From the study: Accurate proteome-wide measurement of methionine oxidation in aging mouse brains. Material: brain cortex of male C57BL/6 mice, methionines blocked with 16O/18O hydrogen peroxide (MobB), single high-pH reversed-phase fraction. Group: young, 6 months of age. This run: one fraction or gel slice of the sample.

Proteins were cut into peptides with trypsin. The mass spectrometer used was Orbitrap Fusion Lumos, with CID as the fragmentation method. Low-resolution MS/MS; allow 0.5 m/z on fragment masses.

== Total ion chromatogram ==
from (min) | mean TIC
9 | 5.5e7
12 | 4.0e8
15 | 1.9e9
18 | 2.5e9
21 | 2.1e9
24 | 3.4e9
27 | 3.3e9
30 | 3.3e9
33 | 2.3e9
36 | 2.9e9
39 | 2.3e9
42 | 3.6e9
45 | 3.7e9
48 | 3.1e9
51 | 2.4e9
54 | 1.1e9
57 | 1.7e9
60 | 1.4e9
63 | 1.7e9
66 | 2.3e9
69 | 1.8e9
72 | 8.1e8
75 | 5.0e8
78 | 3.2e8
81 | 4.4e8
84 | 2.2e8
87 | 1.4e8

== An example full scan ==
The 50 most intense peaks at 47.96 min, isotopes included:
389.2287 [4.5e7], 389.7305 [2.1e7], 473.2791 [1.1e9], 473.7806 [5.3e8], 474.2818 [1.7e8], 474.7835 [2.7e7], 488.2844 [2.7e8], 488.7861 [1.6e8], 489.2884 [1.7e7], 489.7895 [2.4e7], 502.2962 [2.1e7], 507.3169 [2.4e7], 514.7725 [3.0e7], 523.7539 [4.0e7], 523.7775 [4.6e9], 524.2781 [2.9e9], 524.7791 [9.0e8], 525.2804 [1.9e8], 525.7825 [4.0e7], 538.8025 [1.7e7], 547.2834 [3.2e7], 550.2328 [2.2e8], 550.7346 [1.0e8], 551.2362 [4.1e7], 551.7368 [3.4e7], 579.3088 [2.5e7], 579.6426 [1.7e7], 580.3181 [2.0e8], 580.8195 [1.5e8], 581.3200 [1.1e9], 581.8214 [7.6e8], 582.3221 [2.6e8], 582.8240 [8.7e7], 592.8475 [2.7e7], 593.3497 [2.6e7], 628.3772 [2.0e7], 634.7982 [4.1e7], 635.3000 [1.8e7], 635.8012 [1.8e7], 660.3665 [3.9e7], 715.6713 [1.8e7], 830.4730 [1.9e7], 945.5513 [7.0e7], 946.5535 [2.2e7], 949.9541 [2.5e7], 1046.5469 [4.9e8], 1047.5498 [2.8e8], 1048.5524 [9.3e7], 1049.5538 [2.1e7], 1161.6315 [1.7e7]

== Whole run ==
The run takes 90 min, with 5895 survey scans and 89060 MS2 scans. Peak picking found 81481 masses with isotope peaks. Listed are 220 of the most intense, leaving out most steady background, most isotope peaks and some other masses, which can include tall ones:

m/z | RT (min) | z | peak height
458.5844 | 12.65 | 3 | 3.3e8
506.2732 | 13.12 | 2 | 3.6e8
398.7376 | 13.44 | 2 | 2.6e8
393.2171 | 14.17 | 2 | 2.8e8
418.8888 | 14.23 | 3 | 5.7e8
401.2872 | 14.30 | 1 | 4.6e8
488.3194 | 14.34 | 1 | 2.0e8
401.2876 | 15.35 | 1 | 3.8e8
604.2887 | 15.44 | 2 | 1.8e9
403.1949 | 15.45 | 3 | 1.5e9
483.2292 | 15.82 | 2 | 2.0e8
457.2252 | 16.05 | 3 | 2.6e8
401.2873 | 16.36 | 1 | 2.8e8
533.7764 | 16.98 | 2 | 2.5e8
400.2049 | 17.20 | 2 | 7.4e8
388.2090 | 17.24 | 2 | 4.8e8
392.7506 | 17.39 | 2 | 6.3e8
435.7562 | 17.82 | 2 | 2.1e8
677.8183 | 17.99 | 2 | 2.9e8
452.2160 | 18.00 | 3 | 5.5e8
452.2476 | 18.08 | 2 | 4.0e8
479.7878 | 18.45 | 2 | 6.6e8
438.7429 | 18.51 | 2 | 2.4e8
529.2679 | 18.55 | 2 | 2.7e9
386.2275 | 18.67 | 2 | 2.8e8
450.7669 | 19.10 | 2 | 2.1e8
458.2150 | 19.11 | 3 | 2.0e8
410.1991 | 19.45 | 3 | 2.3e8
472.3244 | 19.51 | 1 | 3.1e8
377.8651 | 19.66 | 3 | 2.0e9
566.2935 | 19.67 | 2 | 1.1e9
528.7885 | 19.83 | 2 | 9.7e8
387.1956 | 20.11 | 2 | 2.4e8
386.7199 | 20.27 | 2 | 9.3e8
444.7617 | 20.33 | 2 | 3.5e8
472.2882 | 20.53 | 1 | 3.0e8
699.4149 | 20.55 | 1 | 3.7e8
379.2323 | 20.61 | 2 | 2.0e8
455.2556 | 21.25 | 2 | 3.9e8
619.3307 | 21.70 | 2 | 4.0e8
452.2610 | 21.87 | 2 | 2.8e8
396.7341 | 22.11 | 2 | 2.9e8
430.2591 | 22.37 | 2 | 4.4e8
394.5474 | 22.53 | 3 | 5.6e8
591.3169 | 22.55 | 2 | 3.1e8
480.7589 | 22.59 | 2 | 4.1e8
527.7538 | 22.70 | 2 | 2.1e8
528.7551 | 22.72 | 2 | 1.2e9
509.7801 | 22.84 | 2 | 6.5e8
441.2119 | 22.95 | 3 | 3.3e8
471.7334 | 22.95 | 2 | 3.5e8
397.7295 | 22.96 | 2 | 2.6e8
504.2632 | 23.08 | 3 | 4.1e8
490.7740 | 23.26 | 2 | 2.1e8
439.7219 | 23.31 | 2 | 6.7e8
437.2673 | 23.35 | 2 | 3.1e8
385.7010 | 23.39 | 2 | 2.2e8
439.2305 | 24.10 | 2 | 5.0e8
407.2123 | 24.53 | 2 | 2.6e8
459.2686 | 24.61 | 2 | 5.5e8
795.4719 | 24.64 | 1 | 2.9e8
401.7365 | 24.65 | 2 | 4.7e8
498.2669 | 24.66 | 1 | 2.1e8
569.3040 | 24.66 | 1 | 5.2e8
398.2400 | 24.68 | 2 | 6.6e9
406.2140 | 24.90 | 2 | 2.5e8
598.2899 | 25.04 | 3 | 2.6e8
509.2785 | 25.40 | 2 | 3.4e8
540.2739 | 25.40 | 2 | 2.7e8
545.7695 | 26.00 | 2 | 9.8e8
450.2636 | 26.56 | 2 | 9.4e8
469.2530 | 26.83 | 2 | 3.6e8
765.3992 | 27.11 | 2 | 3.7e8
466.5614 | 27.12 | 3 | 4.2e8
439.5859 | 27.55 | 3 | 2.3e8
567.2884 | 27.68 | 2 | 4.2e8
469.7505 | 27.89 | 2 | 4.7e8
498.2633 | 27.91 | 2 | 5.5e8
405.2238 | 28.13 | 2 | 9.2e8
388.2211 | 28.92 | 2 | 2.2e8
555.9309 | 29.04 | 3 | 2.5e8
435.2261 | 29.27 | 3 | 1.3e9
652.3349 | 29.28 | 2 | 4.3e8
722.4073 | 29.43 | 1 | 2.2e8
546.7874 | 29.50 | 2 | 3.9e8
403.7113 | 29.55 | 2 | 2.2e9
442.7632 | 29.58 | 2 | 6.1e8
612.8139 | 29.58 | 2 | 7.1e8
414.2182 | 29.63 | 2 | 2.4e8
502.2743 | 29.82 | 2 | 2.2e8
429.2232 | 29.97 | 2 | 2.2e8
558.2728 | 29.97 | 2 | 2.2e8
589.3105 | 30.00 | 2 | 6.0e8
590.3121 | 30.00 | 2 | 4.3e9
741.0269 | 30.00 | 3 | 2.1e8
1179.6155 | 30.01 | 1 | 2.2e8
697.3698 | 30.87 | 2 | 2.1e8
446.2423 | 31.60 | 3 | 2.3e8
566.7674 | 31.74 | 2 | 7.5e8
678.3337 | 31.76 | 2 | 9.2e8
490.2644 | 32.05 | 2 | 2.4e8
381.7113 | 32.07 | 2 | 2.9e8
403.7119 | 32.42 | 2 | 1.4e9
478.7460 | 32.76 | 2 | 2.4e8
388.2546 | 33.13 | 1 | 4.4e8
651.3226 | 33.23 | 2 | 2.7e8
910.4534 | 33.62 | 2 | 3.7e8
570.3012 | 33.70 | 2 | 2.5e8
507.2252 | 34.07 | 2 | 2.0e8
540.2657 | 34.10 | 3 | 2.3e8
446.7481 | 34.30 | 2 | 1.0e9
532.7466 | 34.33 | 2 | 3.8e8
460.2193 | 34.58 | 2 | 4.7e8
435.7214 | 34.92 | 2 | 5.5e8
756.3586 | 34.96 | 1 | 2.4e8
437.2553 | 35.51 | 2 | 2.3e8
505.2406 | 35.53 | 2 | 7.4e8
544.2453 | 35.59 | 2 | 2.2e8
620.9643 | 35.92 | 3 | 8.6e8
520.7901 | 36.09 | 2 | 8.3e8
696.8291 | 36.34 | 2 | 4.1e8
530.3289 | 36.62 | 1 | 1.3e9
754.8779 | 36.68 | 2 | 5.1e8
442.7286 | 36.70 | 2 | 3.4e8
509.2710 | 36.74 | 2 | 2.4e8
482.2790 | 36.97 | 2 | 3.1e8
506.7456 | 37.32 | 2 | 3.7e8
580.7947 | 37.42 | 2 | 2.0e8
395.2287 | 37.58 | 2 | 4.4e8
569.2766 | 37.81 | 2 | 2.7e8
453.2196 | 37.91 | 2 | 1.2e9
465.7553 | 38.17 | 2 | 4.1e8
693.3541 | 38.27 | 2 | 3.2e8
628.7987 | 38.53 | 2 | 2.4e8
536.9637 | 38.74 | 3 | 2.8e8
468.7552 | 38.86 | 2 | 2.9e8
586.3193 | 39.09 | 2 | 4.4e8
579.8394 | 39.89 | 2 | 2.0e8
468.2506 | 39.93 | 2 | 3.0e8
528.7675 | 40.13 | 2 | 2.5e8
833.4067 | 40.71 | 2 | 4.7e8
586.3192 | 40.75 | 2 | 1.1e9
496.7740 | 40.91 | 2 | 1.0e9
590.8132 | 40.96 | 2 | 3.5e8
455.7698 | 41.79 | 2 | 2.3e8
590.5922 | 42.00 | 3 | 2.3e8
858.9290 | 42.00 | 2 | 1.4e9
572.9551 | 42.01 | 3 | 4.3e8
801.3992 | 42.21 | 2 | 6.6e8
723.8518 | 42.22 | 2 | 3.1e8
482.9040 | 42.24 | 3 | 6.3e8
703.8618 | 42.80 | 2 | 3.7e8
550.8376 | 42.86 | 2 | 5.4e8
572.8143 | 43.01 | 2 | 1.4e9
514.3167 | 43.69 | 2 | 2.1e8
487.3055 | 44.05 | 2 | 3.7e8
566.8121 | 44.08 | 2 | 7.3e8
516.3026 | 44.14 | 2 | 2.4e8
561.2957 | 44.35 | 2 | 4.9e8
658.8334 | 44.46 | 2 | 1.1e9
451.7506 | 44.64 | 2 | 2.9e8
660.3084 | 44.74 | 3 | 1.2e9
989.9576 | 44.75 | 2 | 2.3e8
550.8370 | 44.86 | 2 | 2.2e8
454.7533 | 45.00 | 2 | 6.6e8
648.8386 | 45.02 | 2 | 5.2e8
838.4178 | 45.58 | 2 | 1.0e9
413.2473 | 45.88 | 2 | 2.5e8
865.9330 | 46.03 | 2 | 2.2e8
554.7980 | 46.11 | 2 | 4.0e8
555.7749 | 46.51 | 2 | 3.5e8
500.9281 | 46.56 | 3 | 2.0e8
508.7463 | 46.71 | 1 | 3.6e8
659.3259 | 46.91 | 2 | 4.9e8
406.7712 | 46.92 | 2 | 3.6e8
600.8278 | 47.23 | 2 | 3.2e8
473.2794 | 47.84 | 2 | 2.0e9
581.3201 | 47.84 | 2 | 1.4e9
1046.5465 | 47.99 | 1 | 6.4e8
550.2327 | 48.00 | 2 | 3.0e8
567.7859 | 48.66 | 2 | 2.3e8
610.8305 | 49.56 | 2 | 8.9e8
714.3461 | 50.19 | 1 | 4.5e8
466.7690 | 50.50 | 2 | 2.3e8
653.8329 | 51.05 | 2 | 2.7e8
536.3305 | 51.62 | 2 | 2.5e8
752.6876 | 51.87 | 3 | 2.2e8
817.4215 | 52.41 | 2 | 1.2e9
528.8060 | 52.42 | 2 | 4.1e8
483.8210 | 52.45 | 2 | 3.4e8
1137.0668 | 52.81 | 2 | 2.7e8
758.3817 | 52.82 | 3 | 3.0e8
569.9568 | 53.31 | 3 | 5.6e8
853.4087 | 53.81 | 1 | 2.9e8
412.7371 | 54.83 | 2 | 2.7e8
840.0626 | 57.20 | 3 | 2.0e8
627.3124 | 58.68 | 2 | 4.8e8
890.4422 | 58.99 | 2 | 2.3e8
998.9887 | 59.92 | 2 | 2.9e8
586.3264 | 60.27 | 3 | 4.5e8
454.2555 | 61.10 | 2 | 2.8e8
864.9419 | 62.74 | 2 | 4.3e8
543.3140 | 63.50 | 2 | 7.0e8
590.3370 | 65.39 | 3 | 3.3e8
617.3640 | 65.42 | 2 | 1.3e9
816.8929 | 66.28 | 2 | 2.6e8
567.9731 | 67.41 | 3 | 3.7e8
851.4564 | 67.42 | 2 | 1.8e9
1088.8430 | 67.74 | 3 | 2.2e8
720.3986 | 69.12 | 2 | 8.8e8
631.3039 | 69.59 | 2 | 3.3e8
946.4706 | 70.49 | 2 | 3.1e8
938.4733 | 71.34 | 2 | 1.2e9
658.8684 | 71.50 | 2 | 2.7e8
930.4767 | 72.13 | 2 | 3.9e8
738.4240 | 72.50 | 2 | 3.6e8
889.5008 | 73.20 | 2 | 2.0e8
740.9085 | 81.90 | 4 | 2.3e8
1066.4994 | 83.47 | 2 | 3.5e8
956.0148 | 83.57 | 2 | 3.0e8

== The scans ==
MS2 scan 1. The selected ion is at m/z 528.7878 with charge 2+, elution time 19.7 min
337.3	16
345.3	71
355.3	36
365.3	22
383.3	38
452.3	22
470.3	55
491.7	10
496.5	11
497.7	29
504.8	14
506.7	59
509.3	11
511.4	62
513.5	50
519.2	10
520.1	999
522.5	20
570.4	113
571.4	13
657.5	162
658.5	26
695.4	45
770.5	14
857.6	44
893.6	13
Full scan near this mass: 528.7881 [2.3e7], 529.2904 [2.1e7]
Interpreted peaks:
y3 345.3
b4-NH3 383.3
b5-NH3 470.3
precursor-H2O 2+ 520.1
y6 570.4
y6 isotope 571.4
y7 657.5
y7 isotope 658.5
b8-NH3 695.4
y9 857.6
b10-NH3 893.6
Peptide: QASISGPAPTK
Match probability: 0.99
From: Synapsin-1 (Syn1, O88935)

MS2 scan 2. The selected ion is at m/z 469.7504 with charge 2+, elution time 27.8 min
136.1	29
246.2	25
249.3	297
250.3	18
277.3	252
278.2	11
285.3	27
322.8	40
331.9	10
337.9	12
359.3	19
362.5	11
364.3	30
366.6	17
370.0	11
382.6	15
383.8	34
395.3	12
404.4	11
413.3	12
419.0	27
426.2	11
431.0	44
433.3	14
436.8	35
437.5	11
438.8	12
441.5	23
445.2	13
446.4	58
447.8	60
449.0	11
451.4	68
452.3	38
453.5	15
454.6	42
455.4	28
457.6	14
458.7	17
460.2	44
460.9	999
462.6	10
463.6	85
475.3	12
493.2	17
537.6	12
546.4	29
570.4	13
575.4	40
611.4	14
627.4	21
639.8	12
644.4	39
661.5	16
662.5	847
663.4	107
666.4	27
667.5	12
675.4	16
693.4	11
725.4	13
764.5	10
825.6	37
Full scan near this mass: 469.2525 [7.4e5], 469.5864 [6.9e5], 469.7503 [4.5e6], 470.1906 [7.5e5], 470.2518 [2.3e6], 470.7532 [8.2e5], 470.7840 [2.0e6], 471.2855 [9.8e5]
Interpreted peaks:
imm Y 136.1
y2 246.2
a2 249.3
b2 277.3
b3 364.3
y4 446.4
precursor-H2O 2+ 460.9
y5 575.4
y6-H2O 644.4
y6 662.5
y6 isotope 663.4
y7 825.6
Peptide: LYSESLAR
Match probability: 0.99
From: Rab GDP dissociation inhibitor alpha (Gdi1, P50396) (or a close relative)

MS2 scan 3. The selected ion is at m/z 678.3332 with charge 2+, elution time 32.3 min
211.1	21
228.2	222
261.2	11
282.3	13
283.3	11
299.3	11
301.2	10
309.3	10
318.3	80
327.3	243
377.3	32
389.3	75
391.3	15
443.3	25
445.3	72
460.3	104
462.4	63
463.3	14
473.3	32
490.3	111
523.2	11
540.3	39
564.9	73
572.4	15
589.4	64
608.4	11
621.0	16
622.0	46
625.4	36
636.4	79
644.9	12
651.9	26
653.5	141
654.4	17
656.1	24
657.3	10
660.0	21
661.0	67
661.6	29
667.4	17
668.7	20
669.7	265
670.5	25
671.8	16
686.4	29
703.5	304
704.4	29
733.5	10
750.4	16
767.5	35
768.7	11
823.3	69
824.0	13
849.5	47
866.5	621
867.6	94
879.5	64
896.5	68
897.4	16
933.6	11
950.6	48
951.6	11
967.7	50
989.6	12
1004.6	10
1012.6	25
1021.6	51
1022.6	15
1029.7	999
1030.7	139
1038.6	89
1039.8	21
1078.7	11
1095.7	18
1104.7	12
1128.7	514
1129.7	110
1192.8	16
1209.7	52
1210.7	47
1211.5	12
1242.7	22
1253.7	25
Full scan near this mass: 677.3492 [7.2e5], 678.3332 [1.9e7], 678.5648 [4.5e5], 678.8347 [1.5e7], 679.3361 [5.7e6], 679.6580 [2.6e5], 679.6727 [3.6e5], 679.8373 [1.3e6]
Interpreted peaks:
b2-NH3 211.1
b2 228.2
y3 318.3
b3 327.3
y4 389.3
y5-NH3 443.3
y5 460.3
a4 462.4
b4-NH3 473.3
b4 490.3
y10 2+ 564.9
y6 589.4
y11 2+ 622.0
a5 625.4
b5-NH3 636.4
b5 653.5
b5 isotope 654.4
precursor-H2O 2+ 669.7
y7-NH3 686.4
y7 703.5
y7 isotope 704.4
b6 767.5
b6 isotope 768.7
y8-NH3 849.5
y8 866.5
y8 isotope 867.6
b7-NH3 879.5
b7 896.5
b7 isotope 897.4
b8-NH3 950.6
b8-NH3 isotope 951.6
b8 967.7
y9-NH3 1012.6
b9-NH3 1021.6
b9-NH3 isotope 1022.6
y9 1029.7
y9 isotope 1030.7
b9 1038.6
b9 isotope 1039.8
y10 1128.7
y10 isotope 1129.7
b11 1209.7
b11 isotope 1210.7
y11 1242.7
Peptide: INVYYNEAAGNK
Match probability: 0.99
From: Tubulin beta-2A chain (Tubb2a, Q7TMM9)

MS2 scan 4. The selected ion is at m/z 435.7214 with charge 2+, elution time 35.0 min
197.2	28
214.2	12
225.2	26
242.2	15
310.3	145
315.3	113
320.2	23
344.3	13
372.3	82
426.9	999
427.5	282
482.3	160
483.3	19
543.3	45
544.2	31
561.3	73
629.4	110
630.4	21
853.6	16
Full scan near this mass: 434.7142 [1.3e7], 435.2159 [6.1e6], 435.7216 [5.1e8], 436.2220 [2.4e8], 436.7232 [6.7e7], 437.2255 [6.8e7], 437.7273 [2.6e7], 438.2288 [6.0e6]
Interpreted peaks:
a2 214.2
b2-NH3 225.2
b2 242.2
y2 310.3
y5 2+ 315.3
b3-NH3 372.3
precursor-H2O 2+ 426.9
y4 482.3
y4 isotope 483.3
b5-H2O 543.3
b5 561.3
y5 629.4
y5 isotope 630.4
Peptide: QIFGDYK
Match probability: 0.98
From: Myelin proteolipid protein (Plp1, P60202)

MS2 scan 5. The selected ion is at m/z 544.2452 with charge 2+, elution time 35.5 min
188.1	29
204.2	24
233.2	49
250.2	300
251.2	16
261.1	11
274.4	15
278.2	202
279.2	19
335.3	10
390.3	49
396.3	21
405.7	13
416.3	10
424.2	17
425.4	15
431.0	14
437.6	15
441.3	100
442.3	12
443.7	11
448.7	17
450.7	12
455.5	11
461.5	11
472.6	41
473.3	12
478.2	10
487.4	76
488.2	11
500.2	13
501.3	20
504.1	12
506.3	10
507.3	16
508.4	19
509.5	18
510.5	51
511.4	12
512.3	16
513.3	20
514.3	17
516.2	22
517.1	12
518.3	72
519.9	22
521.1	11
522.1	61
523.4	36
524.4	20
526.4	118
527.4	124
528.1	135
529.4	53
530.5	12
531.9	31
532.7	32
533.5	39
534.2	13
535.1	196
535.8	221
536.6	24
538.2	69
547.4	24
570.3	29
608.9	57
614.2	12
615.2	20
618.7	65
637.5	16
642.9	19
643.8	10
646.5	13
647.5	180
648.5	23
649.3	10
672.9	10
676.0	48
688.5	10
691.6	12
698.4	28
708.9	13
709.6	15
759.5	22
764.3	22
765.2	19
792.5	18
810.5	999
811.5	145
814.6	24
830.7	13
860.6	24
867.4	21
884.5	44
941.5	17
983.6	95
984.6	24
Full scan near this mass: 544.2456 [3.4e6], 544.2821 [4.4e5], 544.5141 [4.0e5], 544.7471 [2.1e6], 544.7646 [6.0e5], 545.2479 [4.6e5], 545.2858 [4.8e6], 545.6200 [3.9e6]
Interpreted peaks:
y2 204.2
a2 250.2
b2 278.2
y3 390.3
b3 441.3
b3 isotope 442.3
y7 2+ 487.4
y4 518.3
precursor-H2O 2+ 535.1
b4 570.3
y5 647.5
y5 isotope 648.5
b5 698.4
y6 810.5
y6 isotope 811.5
b6-NH3 867.4
b6 884.5
Peptide: NYYEQWGK
Match probability: 0.99
From: Heterogeneous nuclear ribonucleoproteins A2/B1 (Hnrnpa2b1, O88569)

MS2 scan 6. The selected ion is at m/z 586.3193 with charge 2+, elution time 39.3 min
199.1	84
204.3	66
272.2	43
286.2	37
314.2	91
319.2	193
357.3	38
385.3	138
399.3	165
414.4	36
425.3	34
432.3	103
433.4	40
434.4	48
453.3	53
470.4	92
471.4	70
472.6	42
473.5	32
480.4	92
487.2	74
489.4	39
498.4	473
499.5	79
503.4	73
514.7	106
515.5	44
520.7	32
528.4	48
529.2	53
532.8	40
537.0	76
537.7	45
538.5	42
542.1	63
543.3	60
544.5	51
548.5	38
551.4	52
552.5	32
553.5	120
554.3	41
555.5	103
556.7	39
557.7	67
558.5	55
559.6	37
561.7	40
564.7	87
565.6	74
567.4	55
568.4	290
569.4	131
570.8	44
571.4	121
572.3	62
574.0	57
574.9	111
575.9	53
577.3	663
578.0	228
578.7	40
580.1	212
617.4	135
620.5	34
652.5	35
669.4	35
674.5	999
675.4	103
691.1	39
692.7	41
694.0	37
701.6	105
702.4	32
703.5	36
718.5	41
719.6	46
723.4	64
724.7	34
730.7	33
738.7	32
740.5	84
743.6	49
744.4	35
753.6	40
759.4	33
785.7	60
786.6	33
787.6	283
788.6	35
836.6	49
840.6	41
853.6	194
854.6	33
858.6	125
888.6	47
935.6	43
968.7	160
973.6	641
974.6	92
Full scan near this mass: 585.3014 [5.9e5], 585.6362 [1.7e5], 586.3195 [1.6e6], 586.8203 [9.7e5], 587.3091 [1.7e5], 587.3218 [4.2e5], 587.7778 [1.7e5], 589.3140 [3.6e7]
Interpreted peaks:
b2 199.1
y2 204.3
b3 314.2
y3 319.2
a4 357.3
b4 385.3
y4-H2O 414.4
y4 432.3
y4 isotope 433.4
a5 470.4
b5-H2O 480.4
b5 498.4
b5 isotope 499.5
y5 503.4
b6 555.5
b6 isotope 556.7
precursor-H2O 2+ 577.3
y6 617.4
b7-NH3 652.5
b7 669.4
y7 674.5
y7 isotope 675.4
b8 740.5
y8 787.6
y8 isotope 788.6
b9-NH3 836.6
y9-H2O 840.6
b9 853.6
b9 isotope 854.6
y9 858.6
b10 968.7
y10 973.6
y10 isotope 974.6
Peptide: VVDALGNAIDGK
Match probability: 0.99
From: ATP synthase F(1) complex subunit alpha, mitochondrial (Atp5f1a, Q03265)

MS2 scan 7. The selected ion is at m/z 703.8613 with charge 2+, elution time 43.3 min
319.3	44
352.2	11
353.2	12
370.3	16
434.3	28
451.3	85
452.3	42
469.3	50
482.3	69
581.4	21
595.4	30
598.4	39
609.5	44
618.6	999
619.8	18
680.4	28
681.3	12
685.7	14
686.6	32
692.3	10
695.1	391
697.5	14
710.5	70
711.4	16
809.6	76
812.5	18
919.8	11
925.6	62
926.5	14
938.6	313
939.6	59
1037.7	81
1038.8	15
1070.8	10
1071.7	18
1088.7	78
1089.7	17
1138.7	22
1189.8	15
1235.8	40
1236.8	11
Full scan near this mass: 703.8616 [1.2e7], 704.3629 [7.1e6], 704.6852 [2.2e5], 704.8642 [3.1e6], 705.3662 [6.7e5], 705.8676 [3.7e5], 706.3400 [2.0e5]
Interpreted peaks:
y3 319.3
b4 370.3
b5-H2O 451.3
b5 469.3
y4 482.3
b6-NH3 581.4
y5 595.4
b6 598.4
y11-H2O 2+ 609.5
y11 2+ 618.6
b7-NH3 680.4
b7-NH3 isotope 681.3
precursor-H2O 2+ 695.1
y6 710.5
y6 isotope 711.4
y7 809.6
b8 812.5
b9 925.6
b9 isotope 926.5
y8 938.6
y8 isotope 939.6
y9 1037.7
y9 isotope 1038.8
b10 1088.7
b10 isotope 1089.7
y10 1138.7
y11 1235.8
y11 isotope 1236.8
Peptide: GNPTVEVDLYTAK
Match probability: 0.99
From: Gamma-enolase (Eno2, P17183) (or a close relative)

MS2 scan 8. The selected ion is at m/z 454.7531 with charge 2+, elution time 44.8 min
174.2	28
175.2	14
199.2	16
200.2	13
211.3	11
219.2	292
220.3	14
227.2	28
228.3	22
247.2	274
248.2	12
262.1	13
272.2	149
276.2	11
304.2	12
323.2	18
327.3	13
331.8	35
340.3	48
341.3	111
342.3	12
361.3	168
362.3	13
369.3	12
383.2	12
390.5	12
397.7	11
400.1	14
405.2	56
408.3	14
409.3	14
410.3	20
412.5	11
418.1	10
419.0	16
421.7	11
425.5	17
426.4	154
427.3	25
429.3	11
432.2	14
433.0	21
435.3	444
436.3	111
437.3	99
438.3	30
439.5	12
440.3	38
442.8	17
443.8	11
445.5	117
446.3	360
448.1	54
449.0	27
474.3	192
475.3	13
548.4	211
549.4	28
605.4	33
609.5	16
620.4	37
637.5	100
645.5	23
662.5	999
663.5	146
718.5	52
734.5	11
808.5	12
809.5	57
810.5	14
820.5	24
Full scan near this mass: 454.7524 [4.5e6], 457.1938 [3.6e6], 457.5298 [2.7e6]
Interpreted peaks:
a2 219.2
b2 247.2
y2 272.2
y5 2+ 331.8
b3 361.3
b3 isotope 362.3
y6 2+ 405.2
y3 435.3
y3 isotope 436.3
b4 474.3
b4 isotope 475.3
y4 548.4
y4 isotope 549.4
b5-NH3 620.4
b5 637.5
y5-NH3 645.5
y5 662.5
y5 isotope 663.5
y6 809.5
y6 isotope 810.5
Peptide: VFNLYPR
Match probability: 0.99
From: Dihydropyrimidinase-related protein 2 (Dpysl2, O08553)

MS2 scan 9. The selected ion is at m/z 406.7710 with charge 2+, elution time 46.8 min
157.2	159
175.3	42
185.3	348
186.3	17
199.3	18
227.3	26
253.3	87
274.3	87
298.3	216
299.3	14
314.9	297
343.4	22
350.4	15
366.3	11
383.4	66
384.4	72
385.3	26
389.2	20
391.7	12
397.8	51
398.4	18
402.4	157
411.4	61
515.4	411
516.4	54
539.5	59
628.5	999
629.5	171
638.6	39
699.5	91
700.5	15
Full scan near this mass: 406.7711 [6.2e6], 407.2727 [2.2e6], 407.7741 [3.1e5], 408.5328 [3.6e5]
Interpreted peaks:
a2 or y1-H2O 157.2
y1 175.3
b2 185.3
y2 274.3
b3 298.3
y5 2+ 314.9
a4 383.4
y3-H2O 384.4
precursor-H2O 2+ 397.8
y3 402.4
b4 411.4
y4 515.4
y4 isotope 516.4
b5 539.5
y5 628.5
y5 isotope 629.5
b6 638.6
y6 699.5
y6 isotope 700.5
Peptide: LALLQVR
Match probability: 0.99
From: Hexokinase-1 (Hk1, P17710) (or a close relative)

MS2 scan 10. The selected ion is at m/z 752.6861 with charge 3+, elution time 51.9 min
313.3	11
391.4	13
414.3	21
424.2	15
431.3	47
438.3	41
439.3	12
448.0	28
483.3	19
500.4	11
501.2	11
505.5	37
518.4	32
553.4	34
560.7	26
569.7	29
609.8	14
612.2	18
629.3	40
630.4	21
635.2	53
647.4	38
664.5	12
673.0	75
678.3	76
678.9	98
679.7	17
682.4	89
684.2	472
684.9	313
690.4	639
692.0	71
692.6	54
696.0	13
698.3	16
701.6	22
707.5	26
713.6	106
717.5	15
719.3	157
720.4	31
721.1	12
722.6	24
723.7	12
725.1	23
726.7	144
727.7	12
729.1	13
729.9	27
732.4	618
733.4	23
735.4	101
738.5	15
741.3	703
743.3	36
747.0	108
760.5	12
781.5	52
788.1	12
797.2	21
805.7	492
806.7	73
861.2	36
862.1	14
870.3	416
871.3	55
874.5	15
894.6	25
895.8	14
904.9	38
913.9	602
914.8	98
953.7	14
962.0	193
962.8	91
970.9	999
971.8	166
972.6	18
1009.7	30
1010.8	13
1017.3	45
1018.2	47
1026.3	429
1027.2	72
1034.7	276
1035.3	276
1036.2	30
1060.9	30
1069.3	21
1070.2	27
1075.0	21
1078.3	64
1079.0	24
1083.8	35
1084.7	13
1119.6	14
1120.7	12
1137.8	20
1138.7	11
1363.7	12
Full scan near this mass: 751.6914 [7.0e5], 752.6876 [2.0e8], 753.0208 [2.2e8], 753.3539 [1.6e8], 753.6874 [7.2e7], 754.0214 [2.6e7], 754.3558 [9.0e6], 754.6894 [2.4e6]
Interpreted peaks:
b4 431.3
y3 438.3
y3 isotope 439.3
b5 518.4
y4 553.4
b6-H2O 629.3
b6-H2O isotope 630.4
y5 682.4
y17 3+ 690.4
y11 2+ 692.0
y18 3+ 719.3
precursor-H2O 3+ 747.0
y6 781.5
y13 2+ 805.7
y14 2+ 870.3
y7 894.6
y7 isotope 895.8
y15 2+ 913.9
y16 2+ 970.9
y8 1009.7
y8 isotope 1010.8
y17 2+ 1034.7
y9 1137.8
y9 isotope 1138.7
Peptide: TSQNSELNNMQDLVEDYKK
Match probability: 0.99
From: Keratin, type II cytoskeletal 2 epidermal (KRT2, P35908, Homo sapiens) (or a close relative), a common contaminant

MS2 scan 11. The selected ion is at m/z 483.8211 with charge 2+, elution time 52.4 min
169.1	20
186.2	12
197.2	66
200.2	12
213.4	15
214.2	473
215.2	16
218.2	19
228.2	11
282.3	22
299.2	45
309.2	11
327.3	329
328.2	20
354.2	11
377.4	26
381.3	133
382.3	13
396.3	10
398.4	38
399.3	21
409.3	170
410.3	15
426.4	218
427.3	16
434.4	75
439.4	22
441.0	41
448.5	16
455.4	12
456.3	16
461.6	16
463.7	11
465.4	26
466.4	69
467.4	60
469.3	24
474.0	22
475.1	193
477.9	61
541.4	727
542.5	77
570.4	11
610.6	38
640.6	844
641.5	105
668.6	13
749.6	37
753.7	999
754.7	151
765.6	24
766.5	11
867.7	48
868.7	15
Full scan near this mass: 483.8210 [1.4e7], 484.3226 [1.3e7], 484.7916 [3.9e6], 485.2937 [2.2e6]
Interpreted peaks:
b2-NH3 197.2
b2 214.2
a3 299.2
b3 327.3
y7 2+ 377.4
a4 398.4
b4-NH3 409.3
b4-NH3 isotope 410.3
b4 426.4
b4 isotope 427.3
y8 2+ 434.4
precursor-H2O 2+ 475.1
y5 541.4
y5 isotope 542.5
y6 640.6
y6 isotope 641.5
b7 749.6
y7 753.7
y7 isotope 754.7
y8 867.7
y8 isotope 868.7
Peptide: VNIVPLIAK
Match probability: 0.65
Alternatives: VNIVPILAK (prob. 0.35)
From: Septin-5 (Septin5, Q9Z2Q6) (or a close relative)

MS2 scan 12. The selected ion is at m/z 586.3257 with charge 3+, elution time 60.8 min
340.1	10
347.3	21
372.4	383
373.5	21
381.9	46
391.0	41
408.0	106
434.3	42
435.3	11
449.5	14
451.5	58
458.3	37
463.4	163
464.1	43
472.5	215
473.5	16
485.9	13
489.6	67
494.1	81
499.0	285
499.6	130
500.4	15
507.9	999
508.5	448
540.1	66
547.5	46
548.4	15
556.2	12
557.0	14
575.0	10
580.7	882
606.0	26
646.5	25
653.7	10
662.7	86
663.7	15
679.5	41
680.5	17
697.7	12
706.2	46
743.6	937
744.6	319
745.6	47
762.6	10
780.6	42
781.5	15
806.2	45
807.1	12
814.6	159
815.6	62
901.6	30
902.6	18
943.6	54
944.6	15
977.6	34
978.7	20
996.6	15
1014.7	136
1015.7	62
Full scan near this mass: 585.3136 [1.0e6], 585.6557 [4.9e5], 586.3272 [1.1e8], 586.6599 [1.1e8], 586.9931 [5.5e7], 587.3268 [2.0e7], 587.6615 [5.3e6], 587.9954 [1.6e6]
Interpreted peaks:
y3 347.3
y7 2+ 372.4
b7 2+ 391.0
y8 2+ 408.0
y4 434.3
y4 isotope 435.3
b8-H2O 2+ 463.4
b8 2+ 472.5
y9 2+ 489.6
b9-H2O 2+ 499.0
b9 2+ 507.9
y10 2+ 540.1
y5 547.5
y5 isotope 548.4
precursor-H2O 3+ 580.7
b11 2+ 606.0
y6 646.5
b12 2+ 662.7
b6 679.5
b6 isotope 680.5
b13 2+ 706.2
y7 743.6
y7 isotope 744.6
b7 780.6
b7 isotope 781.5
b15 2+ 806.2
y8 814.6
y8 isotope 815.6
b8 943.6
b8 isotope 944.6
y9 977.6
y9 isotope 978.7
b9 1014.7
b9 isotope 1015.7
Peptide: IHFPLATYAPVISAEK
Match probability: 0.99
From: Tubulin alpha-1A chain (Tuba1a, P68369) (or a close relative)

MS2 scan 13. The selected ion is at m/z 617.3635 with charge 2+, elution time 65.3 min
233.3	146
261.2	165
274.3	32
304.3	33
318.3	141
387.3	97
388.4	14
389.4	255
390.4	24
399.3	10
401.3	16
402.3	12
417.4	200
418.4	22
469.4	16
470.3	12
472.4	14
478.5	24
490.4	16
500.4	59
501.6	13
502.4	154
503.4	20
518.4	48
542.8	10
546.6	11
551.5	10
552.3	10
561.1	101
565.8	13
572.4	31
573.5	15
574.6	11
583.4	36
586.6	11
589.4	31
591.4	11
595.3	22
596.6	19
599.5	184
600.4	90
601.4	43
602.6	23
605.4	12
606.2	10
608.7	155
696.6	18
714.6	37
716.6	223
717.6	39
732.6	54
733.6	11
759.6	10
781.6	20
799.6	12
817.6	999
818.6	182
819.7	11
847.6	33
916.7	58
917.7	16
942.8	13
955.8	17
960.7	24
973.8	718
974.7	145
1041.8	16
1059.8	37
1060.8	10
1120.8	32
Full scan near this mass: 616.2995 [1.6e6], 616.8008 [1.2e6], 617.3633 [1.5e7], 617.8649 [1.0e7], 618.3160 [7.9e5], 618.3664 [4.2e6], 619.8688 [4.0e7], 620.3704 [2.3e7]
Interpreted peaks:
a2 233.3
b2 261.2
y2 274.3
b3 318.3
y3 387.3
y3 isotope 388.4
a4 389.4
b4 417.4
b4 isotope 418.4
y9-H2O 2+ 478.5
b5-H2O 500.4
b5-H2O isotope 501.6
y4 502.4
y4 isotope 503.4
b5 518.4
y10 2+ 561.1
precursor-H2O 2+ 608.7
b7-H2O 714.6
y6 716.6
y6 isotope 717.6
b7 732.6
b7 isotope 733.6
y7 817.6
y7 isotope 818.6
b8 847.6
y8 916.7
y8 isotope 917.7
b9 960.7
y9 973.8
y9 isotope 974.7
b10 1059.8
b10 isotope 1060.8
y10 1120.8
Peptide: IFGVTTLDIVR
Match probability: 0.99
From: Malate dehydrogenase, mitochondrial (Mdh2, P08249)

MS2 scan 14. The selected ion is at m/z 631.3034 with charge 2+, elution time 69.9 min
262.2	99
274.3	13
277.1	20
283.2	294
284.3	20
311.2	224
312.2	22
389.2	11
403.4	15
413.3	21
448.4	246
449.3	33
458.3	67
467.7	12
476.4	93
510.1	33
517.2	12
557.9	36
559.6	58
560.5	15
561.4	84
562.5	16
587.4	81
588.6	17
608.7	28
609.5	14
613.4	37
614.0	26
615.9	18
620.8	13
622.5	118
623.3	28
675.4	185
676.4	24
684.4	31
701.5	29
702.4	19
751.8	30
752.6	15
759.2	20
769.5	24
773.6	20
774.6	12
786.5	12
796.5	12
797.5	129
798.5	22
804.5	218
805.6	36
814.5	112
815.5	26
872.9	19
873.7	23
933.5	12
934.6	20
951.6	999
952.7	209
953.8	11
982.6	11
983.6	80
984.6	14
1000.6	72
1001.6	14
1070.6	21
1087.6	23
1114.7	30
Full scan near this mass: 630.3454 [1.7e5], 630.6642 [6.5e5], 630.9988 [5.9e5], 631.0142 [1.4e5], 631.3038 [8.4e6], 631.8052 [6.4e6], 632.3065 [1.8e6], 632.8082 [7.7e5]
Interpreted peaks:
y2 262.2
a2 283.2
b2 311.2
y3 448.4
y3 isotope 449.3
b3 458.3
y7 2+ 476.4
y8 2+ 557.9
y4 561.4
y4 isotope 562.5
b4 587.4
b4 isotope 588.6
precursor-H2O 2+ 622.5
y5 675.4
y5 isotope 676.4
b5-NH3 684.4
b5 701.5
b6-NH3 797.5
b6-NH3 isotope 798.5
y6 804.5
y6 isotope 805.6
b6 814.5
b6 isotope 815.5
y7 951.6
y7 isotope 952.7
b7-NH3 983.6
b7-NH3 isotope 984.6
b7 1000.6
b7 isotope 1001.6
b8-NH3 1070.6
b8 1087.6
y8 1114.7
Peptide: FYFENLWSR
Match probability: 0.99
From: Calcium/calmodulin-dependent protein kinase type II subunit alpha (Camk2a, P11798)

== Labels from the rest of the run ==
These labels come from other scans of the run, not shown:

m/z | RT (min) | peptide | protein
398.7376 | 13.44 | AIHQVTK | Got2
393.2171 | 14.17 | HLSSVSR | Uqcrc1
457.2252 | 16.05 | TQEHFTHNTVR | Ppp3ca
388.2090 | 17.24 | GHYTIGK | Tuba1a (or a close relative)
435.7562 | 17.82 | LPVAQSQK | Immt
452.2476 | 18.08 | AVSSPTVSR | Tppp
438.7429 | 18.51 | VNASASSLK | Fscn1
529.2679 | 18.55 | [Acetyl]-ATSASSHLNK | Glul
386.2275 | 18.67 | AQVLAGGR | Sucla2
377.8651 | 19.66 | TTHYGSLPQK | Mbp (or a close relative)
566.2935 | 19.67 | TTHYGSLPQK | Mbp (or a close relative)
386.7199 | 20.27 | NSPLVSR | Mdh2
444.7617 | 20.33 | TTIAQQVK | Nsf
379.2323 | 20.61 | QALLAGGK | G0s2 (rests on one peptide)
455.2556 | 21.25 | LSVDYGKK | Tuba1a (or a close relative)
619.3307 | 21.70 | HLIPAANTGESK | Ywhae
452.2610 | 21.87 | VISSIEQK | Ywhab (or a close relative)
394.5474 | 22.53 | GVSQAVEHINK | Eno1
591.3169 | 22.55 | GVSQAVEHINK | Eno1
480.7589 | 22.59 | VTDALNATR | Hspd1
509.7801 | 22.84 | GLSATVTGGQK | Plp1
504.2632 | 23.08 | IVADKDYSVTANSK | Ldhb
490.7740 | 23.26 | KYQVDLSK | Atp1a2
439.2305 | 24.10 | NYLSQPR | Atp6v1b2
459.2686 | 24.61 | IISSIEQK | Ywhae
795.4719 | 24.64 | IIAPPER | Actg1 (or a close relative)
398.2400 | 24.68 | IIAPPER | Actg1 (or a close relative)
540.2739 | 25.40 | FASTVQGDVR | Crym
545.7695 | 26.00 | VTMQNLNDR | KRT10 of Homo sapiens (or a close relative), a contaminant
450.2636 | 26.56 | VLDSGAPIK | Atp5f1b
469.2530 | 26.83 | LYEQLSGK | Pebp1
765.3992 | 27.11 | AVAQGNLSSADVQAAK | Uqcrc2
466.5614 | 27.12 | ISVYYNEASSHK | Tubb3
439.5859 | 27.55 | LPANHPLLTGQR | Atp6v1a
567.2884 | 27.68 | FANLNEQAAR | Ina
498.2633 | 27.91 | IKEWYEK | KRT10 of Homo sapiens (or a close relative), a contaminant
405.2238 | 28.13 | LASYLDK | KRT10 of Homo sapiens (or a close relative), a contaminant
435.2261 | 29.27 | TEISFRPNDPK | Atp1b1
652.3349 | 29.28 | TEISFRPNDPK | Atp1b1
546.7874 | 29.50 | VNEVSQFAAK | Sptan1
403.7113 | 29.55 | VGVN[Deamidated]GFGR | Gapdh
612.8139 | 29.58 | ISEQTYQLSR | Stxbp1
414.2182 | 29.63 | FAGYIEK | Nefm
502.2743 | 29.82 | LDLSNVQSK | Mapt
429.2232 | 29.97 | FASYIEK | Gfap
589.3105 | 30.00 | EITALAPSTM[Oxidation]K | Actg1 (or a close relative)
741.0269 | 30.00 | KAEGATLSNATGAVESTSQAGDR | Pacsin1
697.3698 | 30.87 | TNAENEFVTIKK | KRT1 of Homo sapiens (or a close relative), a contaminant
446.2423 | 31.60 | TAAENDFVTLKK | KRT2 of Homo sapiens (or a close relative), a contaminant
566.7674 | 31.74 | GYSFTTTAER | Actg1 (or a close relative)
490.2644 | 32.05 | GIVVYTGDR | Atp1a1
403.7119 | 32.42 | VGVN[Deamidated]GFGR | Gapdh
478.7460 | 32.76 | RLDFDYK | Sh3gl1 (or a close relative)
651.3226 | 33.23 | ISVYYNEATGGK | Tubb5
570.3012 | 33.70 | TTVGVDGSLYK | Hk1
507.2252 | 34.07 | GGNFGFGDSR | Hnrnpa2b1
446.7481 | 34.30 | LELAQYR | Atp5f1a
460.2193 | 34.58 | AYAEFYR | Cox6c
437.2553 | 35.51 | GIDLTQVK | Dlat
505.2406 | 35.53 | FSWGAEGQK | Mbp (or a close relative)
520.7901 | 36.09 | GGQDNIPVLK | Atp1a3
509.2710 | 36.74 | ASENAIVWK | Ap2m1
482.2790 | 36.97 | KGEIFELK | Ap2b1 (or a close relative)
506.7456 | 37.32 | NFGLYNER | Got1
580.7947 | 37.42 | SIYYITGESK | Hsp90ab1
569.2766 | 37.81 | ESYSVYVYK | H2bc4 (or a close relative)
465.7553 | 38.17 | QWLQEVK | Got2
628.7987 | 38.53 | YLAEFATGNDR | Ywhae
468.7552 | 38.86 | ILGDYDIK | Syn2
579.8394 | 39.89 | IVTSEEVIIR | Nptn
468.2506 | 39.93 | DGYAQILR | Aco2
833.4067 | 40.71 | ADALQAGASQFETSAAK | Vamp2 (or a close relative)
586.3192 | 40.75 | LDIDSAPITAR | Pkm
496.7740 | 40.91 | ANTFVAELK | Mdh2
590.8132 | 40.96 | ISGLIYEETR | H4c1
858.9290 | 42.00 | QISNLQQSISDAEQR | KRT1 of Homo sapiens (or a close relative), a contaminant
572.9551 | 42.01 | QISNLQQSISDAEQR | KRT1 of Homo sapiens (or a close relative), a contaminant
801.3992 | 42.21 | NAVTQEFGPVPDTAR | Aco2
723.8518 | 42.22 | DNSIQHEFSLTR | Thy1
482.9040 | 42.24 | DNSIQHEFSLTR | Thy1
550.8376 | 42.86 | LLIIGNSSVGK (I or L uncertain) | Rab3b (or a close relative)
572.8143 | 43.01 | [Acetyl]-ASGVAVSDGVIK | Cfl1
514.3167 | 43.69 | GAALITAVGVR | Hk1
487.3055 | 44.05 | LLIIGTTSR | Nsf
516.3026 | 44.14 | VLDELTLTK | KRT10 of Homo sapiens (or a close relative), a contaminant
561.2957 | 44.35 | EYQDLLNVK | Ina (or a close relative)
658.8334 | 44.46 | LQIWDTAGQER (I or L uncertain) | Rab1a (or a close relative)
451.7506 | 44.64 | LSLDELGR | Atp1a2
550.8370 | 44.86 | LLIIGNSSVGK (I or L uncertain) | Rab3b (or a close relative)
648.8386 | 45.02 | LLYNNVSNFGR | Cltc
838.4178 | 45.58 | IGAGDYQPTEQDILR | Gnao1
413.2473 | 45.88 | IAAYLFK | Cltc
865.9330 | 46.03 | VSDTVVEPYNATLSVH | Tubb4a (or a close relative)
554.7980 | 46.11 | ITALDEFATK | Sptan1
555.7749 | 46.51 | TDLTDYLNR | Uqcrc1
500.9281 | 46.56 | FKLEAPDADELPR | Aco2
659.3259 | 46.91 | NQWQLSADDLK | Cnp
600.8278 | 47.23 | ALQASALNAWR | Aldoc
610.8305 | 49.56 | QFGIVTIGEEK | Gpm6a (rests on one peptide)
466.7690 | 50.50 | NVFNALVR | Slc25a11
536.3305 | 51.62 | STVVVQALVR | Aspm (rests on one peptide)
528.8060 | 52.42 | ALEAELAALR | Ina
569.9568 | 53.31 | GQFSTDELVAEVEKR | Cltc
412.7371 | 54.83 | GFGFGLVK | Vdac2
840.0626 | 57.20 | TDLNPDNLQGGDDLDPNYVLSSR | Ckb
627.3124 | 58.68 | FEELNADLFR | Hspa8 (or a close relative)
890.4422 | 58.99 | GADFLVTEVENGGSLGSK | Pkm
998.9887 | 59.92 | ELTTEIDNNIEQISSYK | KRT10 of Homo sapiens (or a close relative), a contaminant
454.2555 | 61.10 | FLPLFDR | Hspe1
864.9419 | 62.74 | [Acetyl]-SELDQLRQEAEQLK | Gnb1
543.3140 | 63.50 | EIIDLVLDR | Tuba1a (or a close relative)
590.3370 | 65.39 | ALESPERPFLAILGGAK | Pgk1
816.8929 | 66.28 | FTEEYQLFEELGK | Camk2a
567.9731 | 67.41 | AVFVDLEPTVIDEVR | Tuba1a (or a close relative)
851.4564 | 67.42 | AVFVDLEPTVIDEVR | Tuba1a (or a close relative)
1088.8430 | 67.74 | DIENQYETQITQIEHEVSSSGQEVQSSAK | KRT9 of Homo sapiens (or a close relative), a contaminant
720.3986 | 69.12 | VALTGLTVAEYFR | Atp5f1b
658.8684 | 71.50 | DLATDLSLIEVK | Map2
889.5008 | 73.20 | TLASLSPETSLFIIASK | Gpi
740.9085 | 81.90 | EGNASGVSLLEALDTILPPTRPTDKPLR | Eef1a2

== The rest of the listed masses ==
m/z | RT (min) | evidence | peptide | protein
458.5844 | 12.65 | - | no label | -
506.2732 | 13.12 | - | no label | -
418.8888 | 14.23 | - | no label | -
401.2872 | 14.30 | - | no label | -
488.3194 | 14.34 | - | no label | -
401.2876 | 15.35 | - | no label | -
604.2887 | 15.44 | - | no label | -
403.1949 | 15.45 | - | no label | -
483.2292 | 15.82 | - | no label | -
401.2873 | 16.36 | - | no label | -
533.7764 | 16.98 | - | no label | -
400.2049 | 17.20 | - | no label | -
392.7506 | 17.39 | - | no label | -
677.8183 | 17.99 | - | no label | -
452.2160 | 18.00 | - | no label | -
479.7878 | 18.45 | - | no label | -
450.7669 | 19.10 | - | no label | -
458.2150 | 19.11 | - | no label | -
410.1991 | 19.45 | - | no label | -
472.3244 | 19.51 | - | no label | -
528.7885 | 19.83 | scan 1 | QASISGPAPTK | Syn1
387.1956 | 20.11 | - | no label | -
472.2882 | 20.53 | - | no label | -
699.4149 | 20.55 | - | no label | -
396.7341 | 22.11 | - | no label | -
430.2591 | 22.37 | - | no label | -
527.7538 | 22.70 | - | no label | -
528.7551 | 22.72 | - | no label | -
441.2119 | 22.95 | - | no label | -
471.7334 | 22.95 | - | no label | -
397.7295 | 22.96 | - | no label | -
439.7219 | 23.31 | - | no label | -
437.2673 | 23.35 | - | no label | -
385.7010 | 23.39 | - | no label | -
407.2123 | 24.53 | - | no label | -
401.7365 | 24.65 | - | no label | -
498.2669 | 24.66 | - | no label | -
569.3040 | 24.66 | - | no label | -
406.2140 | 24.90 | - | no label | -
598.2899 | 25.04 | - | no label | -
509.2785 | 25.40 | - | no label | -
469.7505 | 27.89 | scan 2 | LYSESLAR | Gdi1 (or a close relative)
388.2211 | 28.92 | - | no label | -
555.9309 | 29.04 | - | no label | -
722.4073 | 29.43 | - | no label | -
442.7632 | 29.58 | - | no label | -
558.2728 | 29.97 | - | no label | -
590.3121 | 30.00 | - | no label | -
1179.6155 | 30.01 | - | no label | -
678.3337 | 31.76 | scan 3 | INVYYNEAAGNK | Tubb2a
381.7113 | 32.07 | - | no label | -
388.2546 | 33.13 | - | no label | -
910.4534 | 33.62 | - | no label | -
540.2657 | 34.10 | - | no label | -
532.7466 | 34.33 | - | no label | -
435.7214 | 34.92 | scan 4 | QIFGDYK | Plp1
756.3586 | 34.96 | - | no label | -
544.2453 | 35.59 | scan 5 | NYYEQWGK | Hnrnpa2b1
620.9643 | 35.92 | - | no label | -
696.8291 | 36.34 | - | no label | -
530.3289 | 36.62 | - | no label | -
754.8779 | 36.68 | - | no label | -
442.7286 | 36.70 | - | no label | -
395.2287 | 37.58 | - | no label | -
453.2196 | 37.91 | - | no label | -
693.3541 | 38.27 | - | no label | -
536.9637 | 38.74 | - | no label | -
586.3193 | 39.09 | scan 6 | VVDALGNAIDGK | Atp5f1a
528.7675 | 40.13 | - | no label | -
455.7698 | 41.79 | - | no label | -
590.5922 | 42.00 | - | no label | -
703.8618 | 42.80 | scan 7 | GNPTVEVDLYTAK | Eno2 (or a close relative)
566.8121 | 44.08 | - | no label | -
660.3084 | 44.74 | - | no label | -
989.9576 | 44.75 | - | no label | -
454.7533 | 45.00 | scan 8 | VFNLYPR | Dpysl2
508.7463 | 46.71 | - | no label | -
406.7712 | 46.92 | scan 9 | LALLQVR | Hk1 (or a close relative)
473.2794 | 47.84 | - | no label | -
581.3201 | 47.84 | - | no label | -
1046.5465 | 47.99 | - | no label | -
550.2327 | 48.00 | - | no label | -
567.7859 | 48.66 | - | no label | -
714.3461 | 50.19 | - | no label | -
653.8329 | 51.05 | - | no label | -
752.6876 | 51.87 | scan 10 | TSQNSELNNMQDLVEDYKK | KRT2 of Homo sapiens (or a close relative), a contaminant
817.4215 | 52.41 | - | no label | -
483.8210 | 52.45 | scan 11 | VNIVPLIAK (I or L uncertain) | Septin5 (or a close relative)
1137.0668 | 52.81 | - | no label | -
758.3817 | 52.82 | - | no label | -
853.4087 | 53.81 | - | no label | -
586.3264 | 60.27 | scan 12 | IHFPLATYAPVISAEK | Tuba1a (or a close relative)
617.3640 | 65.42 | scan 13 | IFGVTTLDIVR | Mdh2
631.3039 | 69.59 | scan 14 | FYFENLWSR | Camk2a
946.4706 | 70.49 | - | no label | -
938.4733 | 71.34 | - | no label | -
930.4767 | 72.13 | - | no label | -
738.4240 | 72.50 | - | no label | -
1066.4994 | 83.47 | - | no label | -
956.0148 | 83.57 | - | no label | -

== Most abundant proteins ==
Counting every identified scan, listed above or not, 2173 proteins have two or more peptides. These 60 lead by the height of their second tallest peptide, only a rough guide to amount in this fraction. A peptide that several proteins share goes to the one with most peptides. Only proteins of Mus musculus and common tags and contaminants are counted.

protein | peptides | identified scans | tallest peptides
Isoform 4 of Myelin basic protein (Mbp, P04370-4) | 12 | 93 | 5.2e9 2.0e9 7.4e8
Malate dehydrogenase, mitochondrial (Mdh2, P08249) | 11 | 62 | 1.3e9 1.0e9 9.3e8
ATP synthase F(1) complex catalytic subunit beta, mitochondrial (Atp5f1b, P56480) | 23 | 133 | 1.6e9 9.4e8 8.8e8
Keratin, type I cytoskeletal 10 (KRT10, P13645, Homo sapiens), a common contaminant | 34 | 200 | 9.8e8 9.2e8 5.8e8
Keratin, type I cytoskeletal 9 (KRT9, P35527, Homo sapiens), a common contaminant | 32 | 112 | 9.3e8 8.0e8 3.1e8
Keratin, type II cytoskeletal 1 (KRT1, P04264, Homo sapiens), a common contaminant | 49 | 86 | 1.4e9 7.9e8 7.0e7
Actin, cytoplasmic 2 (Actg1, P63260) (or a close relative) | 21 | 44 | 6.6e9 7.5e8 6.2e8
Tubulin alpha-1A chain (Tuba1a, P68369) (or a close relative) | 31 | 295 | 1.8e9 7.0e8 4.8e8
Dihydropyrimidinase-related protein 2 (Dpysl2, O08553) | 22 | 137 | 2.1e9 6.6e8 4.9e8
Myelin proteolipid protein (Plp1, P60202) | 9 | 18 | 6.5e8 5.5e8 1.9e8
Clathrin heavy chain 1 (Cltc, Q68FD5) | 52 | 85 | 5.6e8 5.2e8 3.0e8
Synapsin-1 (Syn1, O88935) | 26 | 45 | 9.7e8 4.7e8 5.9e7
ATP synthase F(1) complex subunit alpha, mitochondrial (Atp5f1a, Q03265) | 24 | 47 | 1.0e9 4.4e8 8.6e7
Alpha-internexin (Ina, P46660) | 18 | 57 | 4.9e8 4.2e8 4.1e8
14-3-3 protein epsilon (Ywhae, P62259) | 7 | 21 | 5.5e8 4.0e8 2.4e8
Spectrin alpha chain, non-erythrocytic 1 (Sptan1, P16546) | 80 | 156 | 4.0e8 3.9e8 1.8e8
Vesicle-fusing ATPase (Nsf, P46460) | 24 | 42 | 5.5e8 3.7e8 3.5e8
Sodium/potassium-transporting ATPase subunit beta-1 (Atp1b1, P14094) | 10 | 22 | 1.3e9 3.5e8 1.2e7
Phosphoglycerate kinase 1 (Pgk1, P09411) | 20 | 39 | 4.1e8 3.3e8 1.2e8
Aconitate hydratase, mitochondrial (Aco2, Q99KI0) | 26 | 87 | 6.6e8 3.0e8 2.0e8
Heat shock cognate 71 kDa protein (Hspa8, P63017) | 22 | 45 | 4.8e8 2.8e8 4.6e7
Cytochrome b-c1 complex subunit 1, mitochondrial (Uqcrc1, Q9CZ13) | 12 | 16 | 3.5e8 2.8e8 8.8e7
Sodium/potassium-transporting ATPase subunit alpha-3 (Atp1a3, Q6PIC6) | 26 | 100 | 8.3e8 2.7e8 2.3e8
Calcium/calmodulin-dependent protein kinase type II subunit alpha (Camk2a, P11798) | 17 | 81 | 3.3e8 2.6e8 1.7e8
Aspartate aminotransferase, mitochondrial (Got2, P05202) | 15 | 22 | 4.1e8 2.6e8 5.4e7
Hexokinase-1 (Hk1, P17710) | 15 | 32 | 3.6e8 2.5e8 2.1e8
Pyruvate kinase PKM (Pkm, P52480) | 20 | 83 | 1.1e9 2.3e8 4.0e7
Tubulin beta-4A chain (Tubb4a, Q9D6F9) | 27 | 77 | 2.5e8 2.2e8 1.1e8
V-type proton ATPase catalytic subunit A (Atp6v1a, P50516) | 21 | 52 | 2.3e8 2.2e8 1.2e8
Keratin, type II cytoskeletal 2 epidermal (KRT2, P35908, Homo sapiens), a common contaminant | 31 | 50 | 2.3e8 2.2e8 7.1e7
Sodium/potassium-transporting ATPase subunit alpha-2 (Atp1a2, Q6PIE5) | 14 | 19 | 2.9e8 2.1e8 6.2e7
Heat shock protein HSP 90-beta (Hsp90ab1, P11499) | 21 | 41 | 7.7e8 2.0e8 1.0e8
Heterogeneous nuclear ribonucleoproteins A2/B1 (Hnrnpa2b1, O88569) | 13 | 26 | 2.2e8 2.0e8 1.4e8
AP-2 complex subunit mu (Ap2m1, P84091) | 10 | 19 | 2.4e8 1.9e8 1.0e8
Histone H3.3 (H3-3a, P84244) (or a close relative) | 3 | 8 | 1.6e9 1.9e8 8.3e7
Glucose-6-phosphate isomerase (Gpi, P06745) | 15 | 45 | 2.0e8 1.8e8 4.9e7
Tubulin beta-4B chain (Tubb4b, P68372) | 5 | 39 | 3.5e8 1.8e8 1.3e7
L-lactate dehydrogenase B chain (Ldhb, P16125) | 13 | 32 | 4.1e8 1.8e8 3.1e7
Guanine nucleotide-binding protein G(o) subunit alpha (Gnao1, P18872) | 13 | 21 | 1.0e9 1.7e8 1.1e8
Plasma membrane calcium-transporting ATPase 1 (Atp2b1, G5E829) | 21 | 74 | 1.8e8 1.6e8 9.0e7
AP-2 complex subunit beta (Ap2b1, Q9DBG3) | 20 | 37 | 3.1e8 1.6e8 1.4e8
Tubulin beta-3 chain (Tubb3, Q9ERD7) | 11 | 23 | 4.2e8 1.6e8 4.1e7
Syntaxin-1B (Stx1b, P61264) | 7 | 22 | 6.1e8 1.6e8 3.1e7
Ras-related protein Rab-1A (Rab1a, P62821) | 9 | 19 | 1.1e9 1.6e8 2.8e7
Microtubule-associated protein 2 (Map2, P20357) | 34 | 65 | 2.7e8 1.4e8 4.5e7
60 kDa heat shock protein, mitochondrial (Hspd1, P63038) | 18 | 43 | 4.1e8 1.4e8 1.3e8
Malate dehydrogenase, cytoplasmic (Mdh1, P14152) | 13 | 17 | 1.7e8 1.4e8 6.6e7
GTP-binding nuclear protein Ran (Ran, P62827) | 4 | 5 | 1.7e8 1.4e8 1.7e7
Fructose-bisphosphate aldolase C (Aldoc, P05063) | 9 | 28 | 3.2e8 1.3e8 7.2e7
Calmodulin-1 (Calm1, P0DP26) | 4 | 27 | 1.8e8 1.3e8 7.5e6
Sodium/potassium-transporting ATPase subunit alpha-1 (Atp1a1, Q8VDN2) | 17 | 20 | 2.4e8 1.3e8 1.1e7
Fascin (Fscn1, Q61553) | 8 | 13 | 2.4e8 1.3e8 1.0e8
Synapsin-2 (Syn2, Q64332) | 17 | 42 | 2.9e8 1.2e8 1.5e7
Glyceraldehyde-3-phosphate dehydrogenase (Gapdh, P16858) | 14 | 31 | 2.2e9 1.2e8 4.9e7
Sideroflexin-3 (Sfxn3, Q91V61) | 8 | 11 | 1.9e8 1.2e8 1.1e8
Succinyl-CoA:3-ketoacid coenzyme A transferase 1, mitochondrial (Oxct1, Q9D0K2) | 9 | 21 | 1.4e8 1.1e8 6.9e7
NADH-ubiquinone oxidoreductase 75 kDa subunit, mitochondrial (Ndufs1, Q91VD9) | 13 | 19 | 1.1e8 1.1e8 1.5e7
Transcriptional activator protein Pur-alpha (Pura, P42669) | 10 | 17 | 1.2e8 1.1e8 1.3e7
ATP synthase peripheral stalk subunit OSCP, mitochondrial (Atp5po, Q9DB20) | 6 | 17 | 2.1e8 1.1e8 1.8e7
Fumarate hydratase, mitochondrial (Fh, P97807) | 10 | 11 | 1.2e8 1.1e8 1.1e8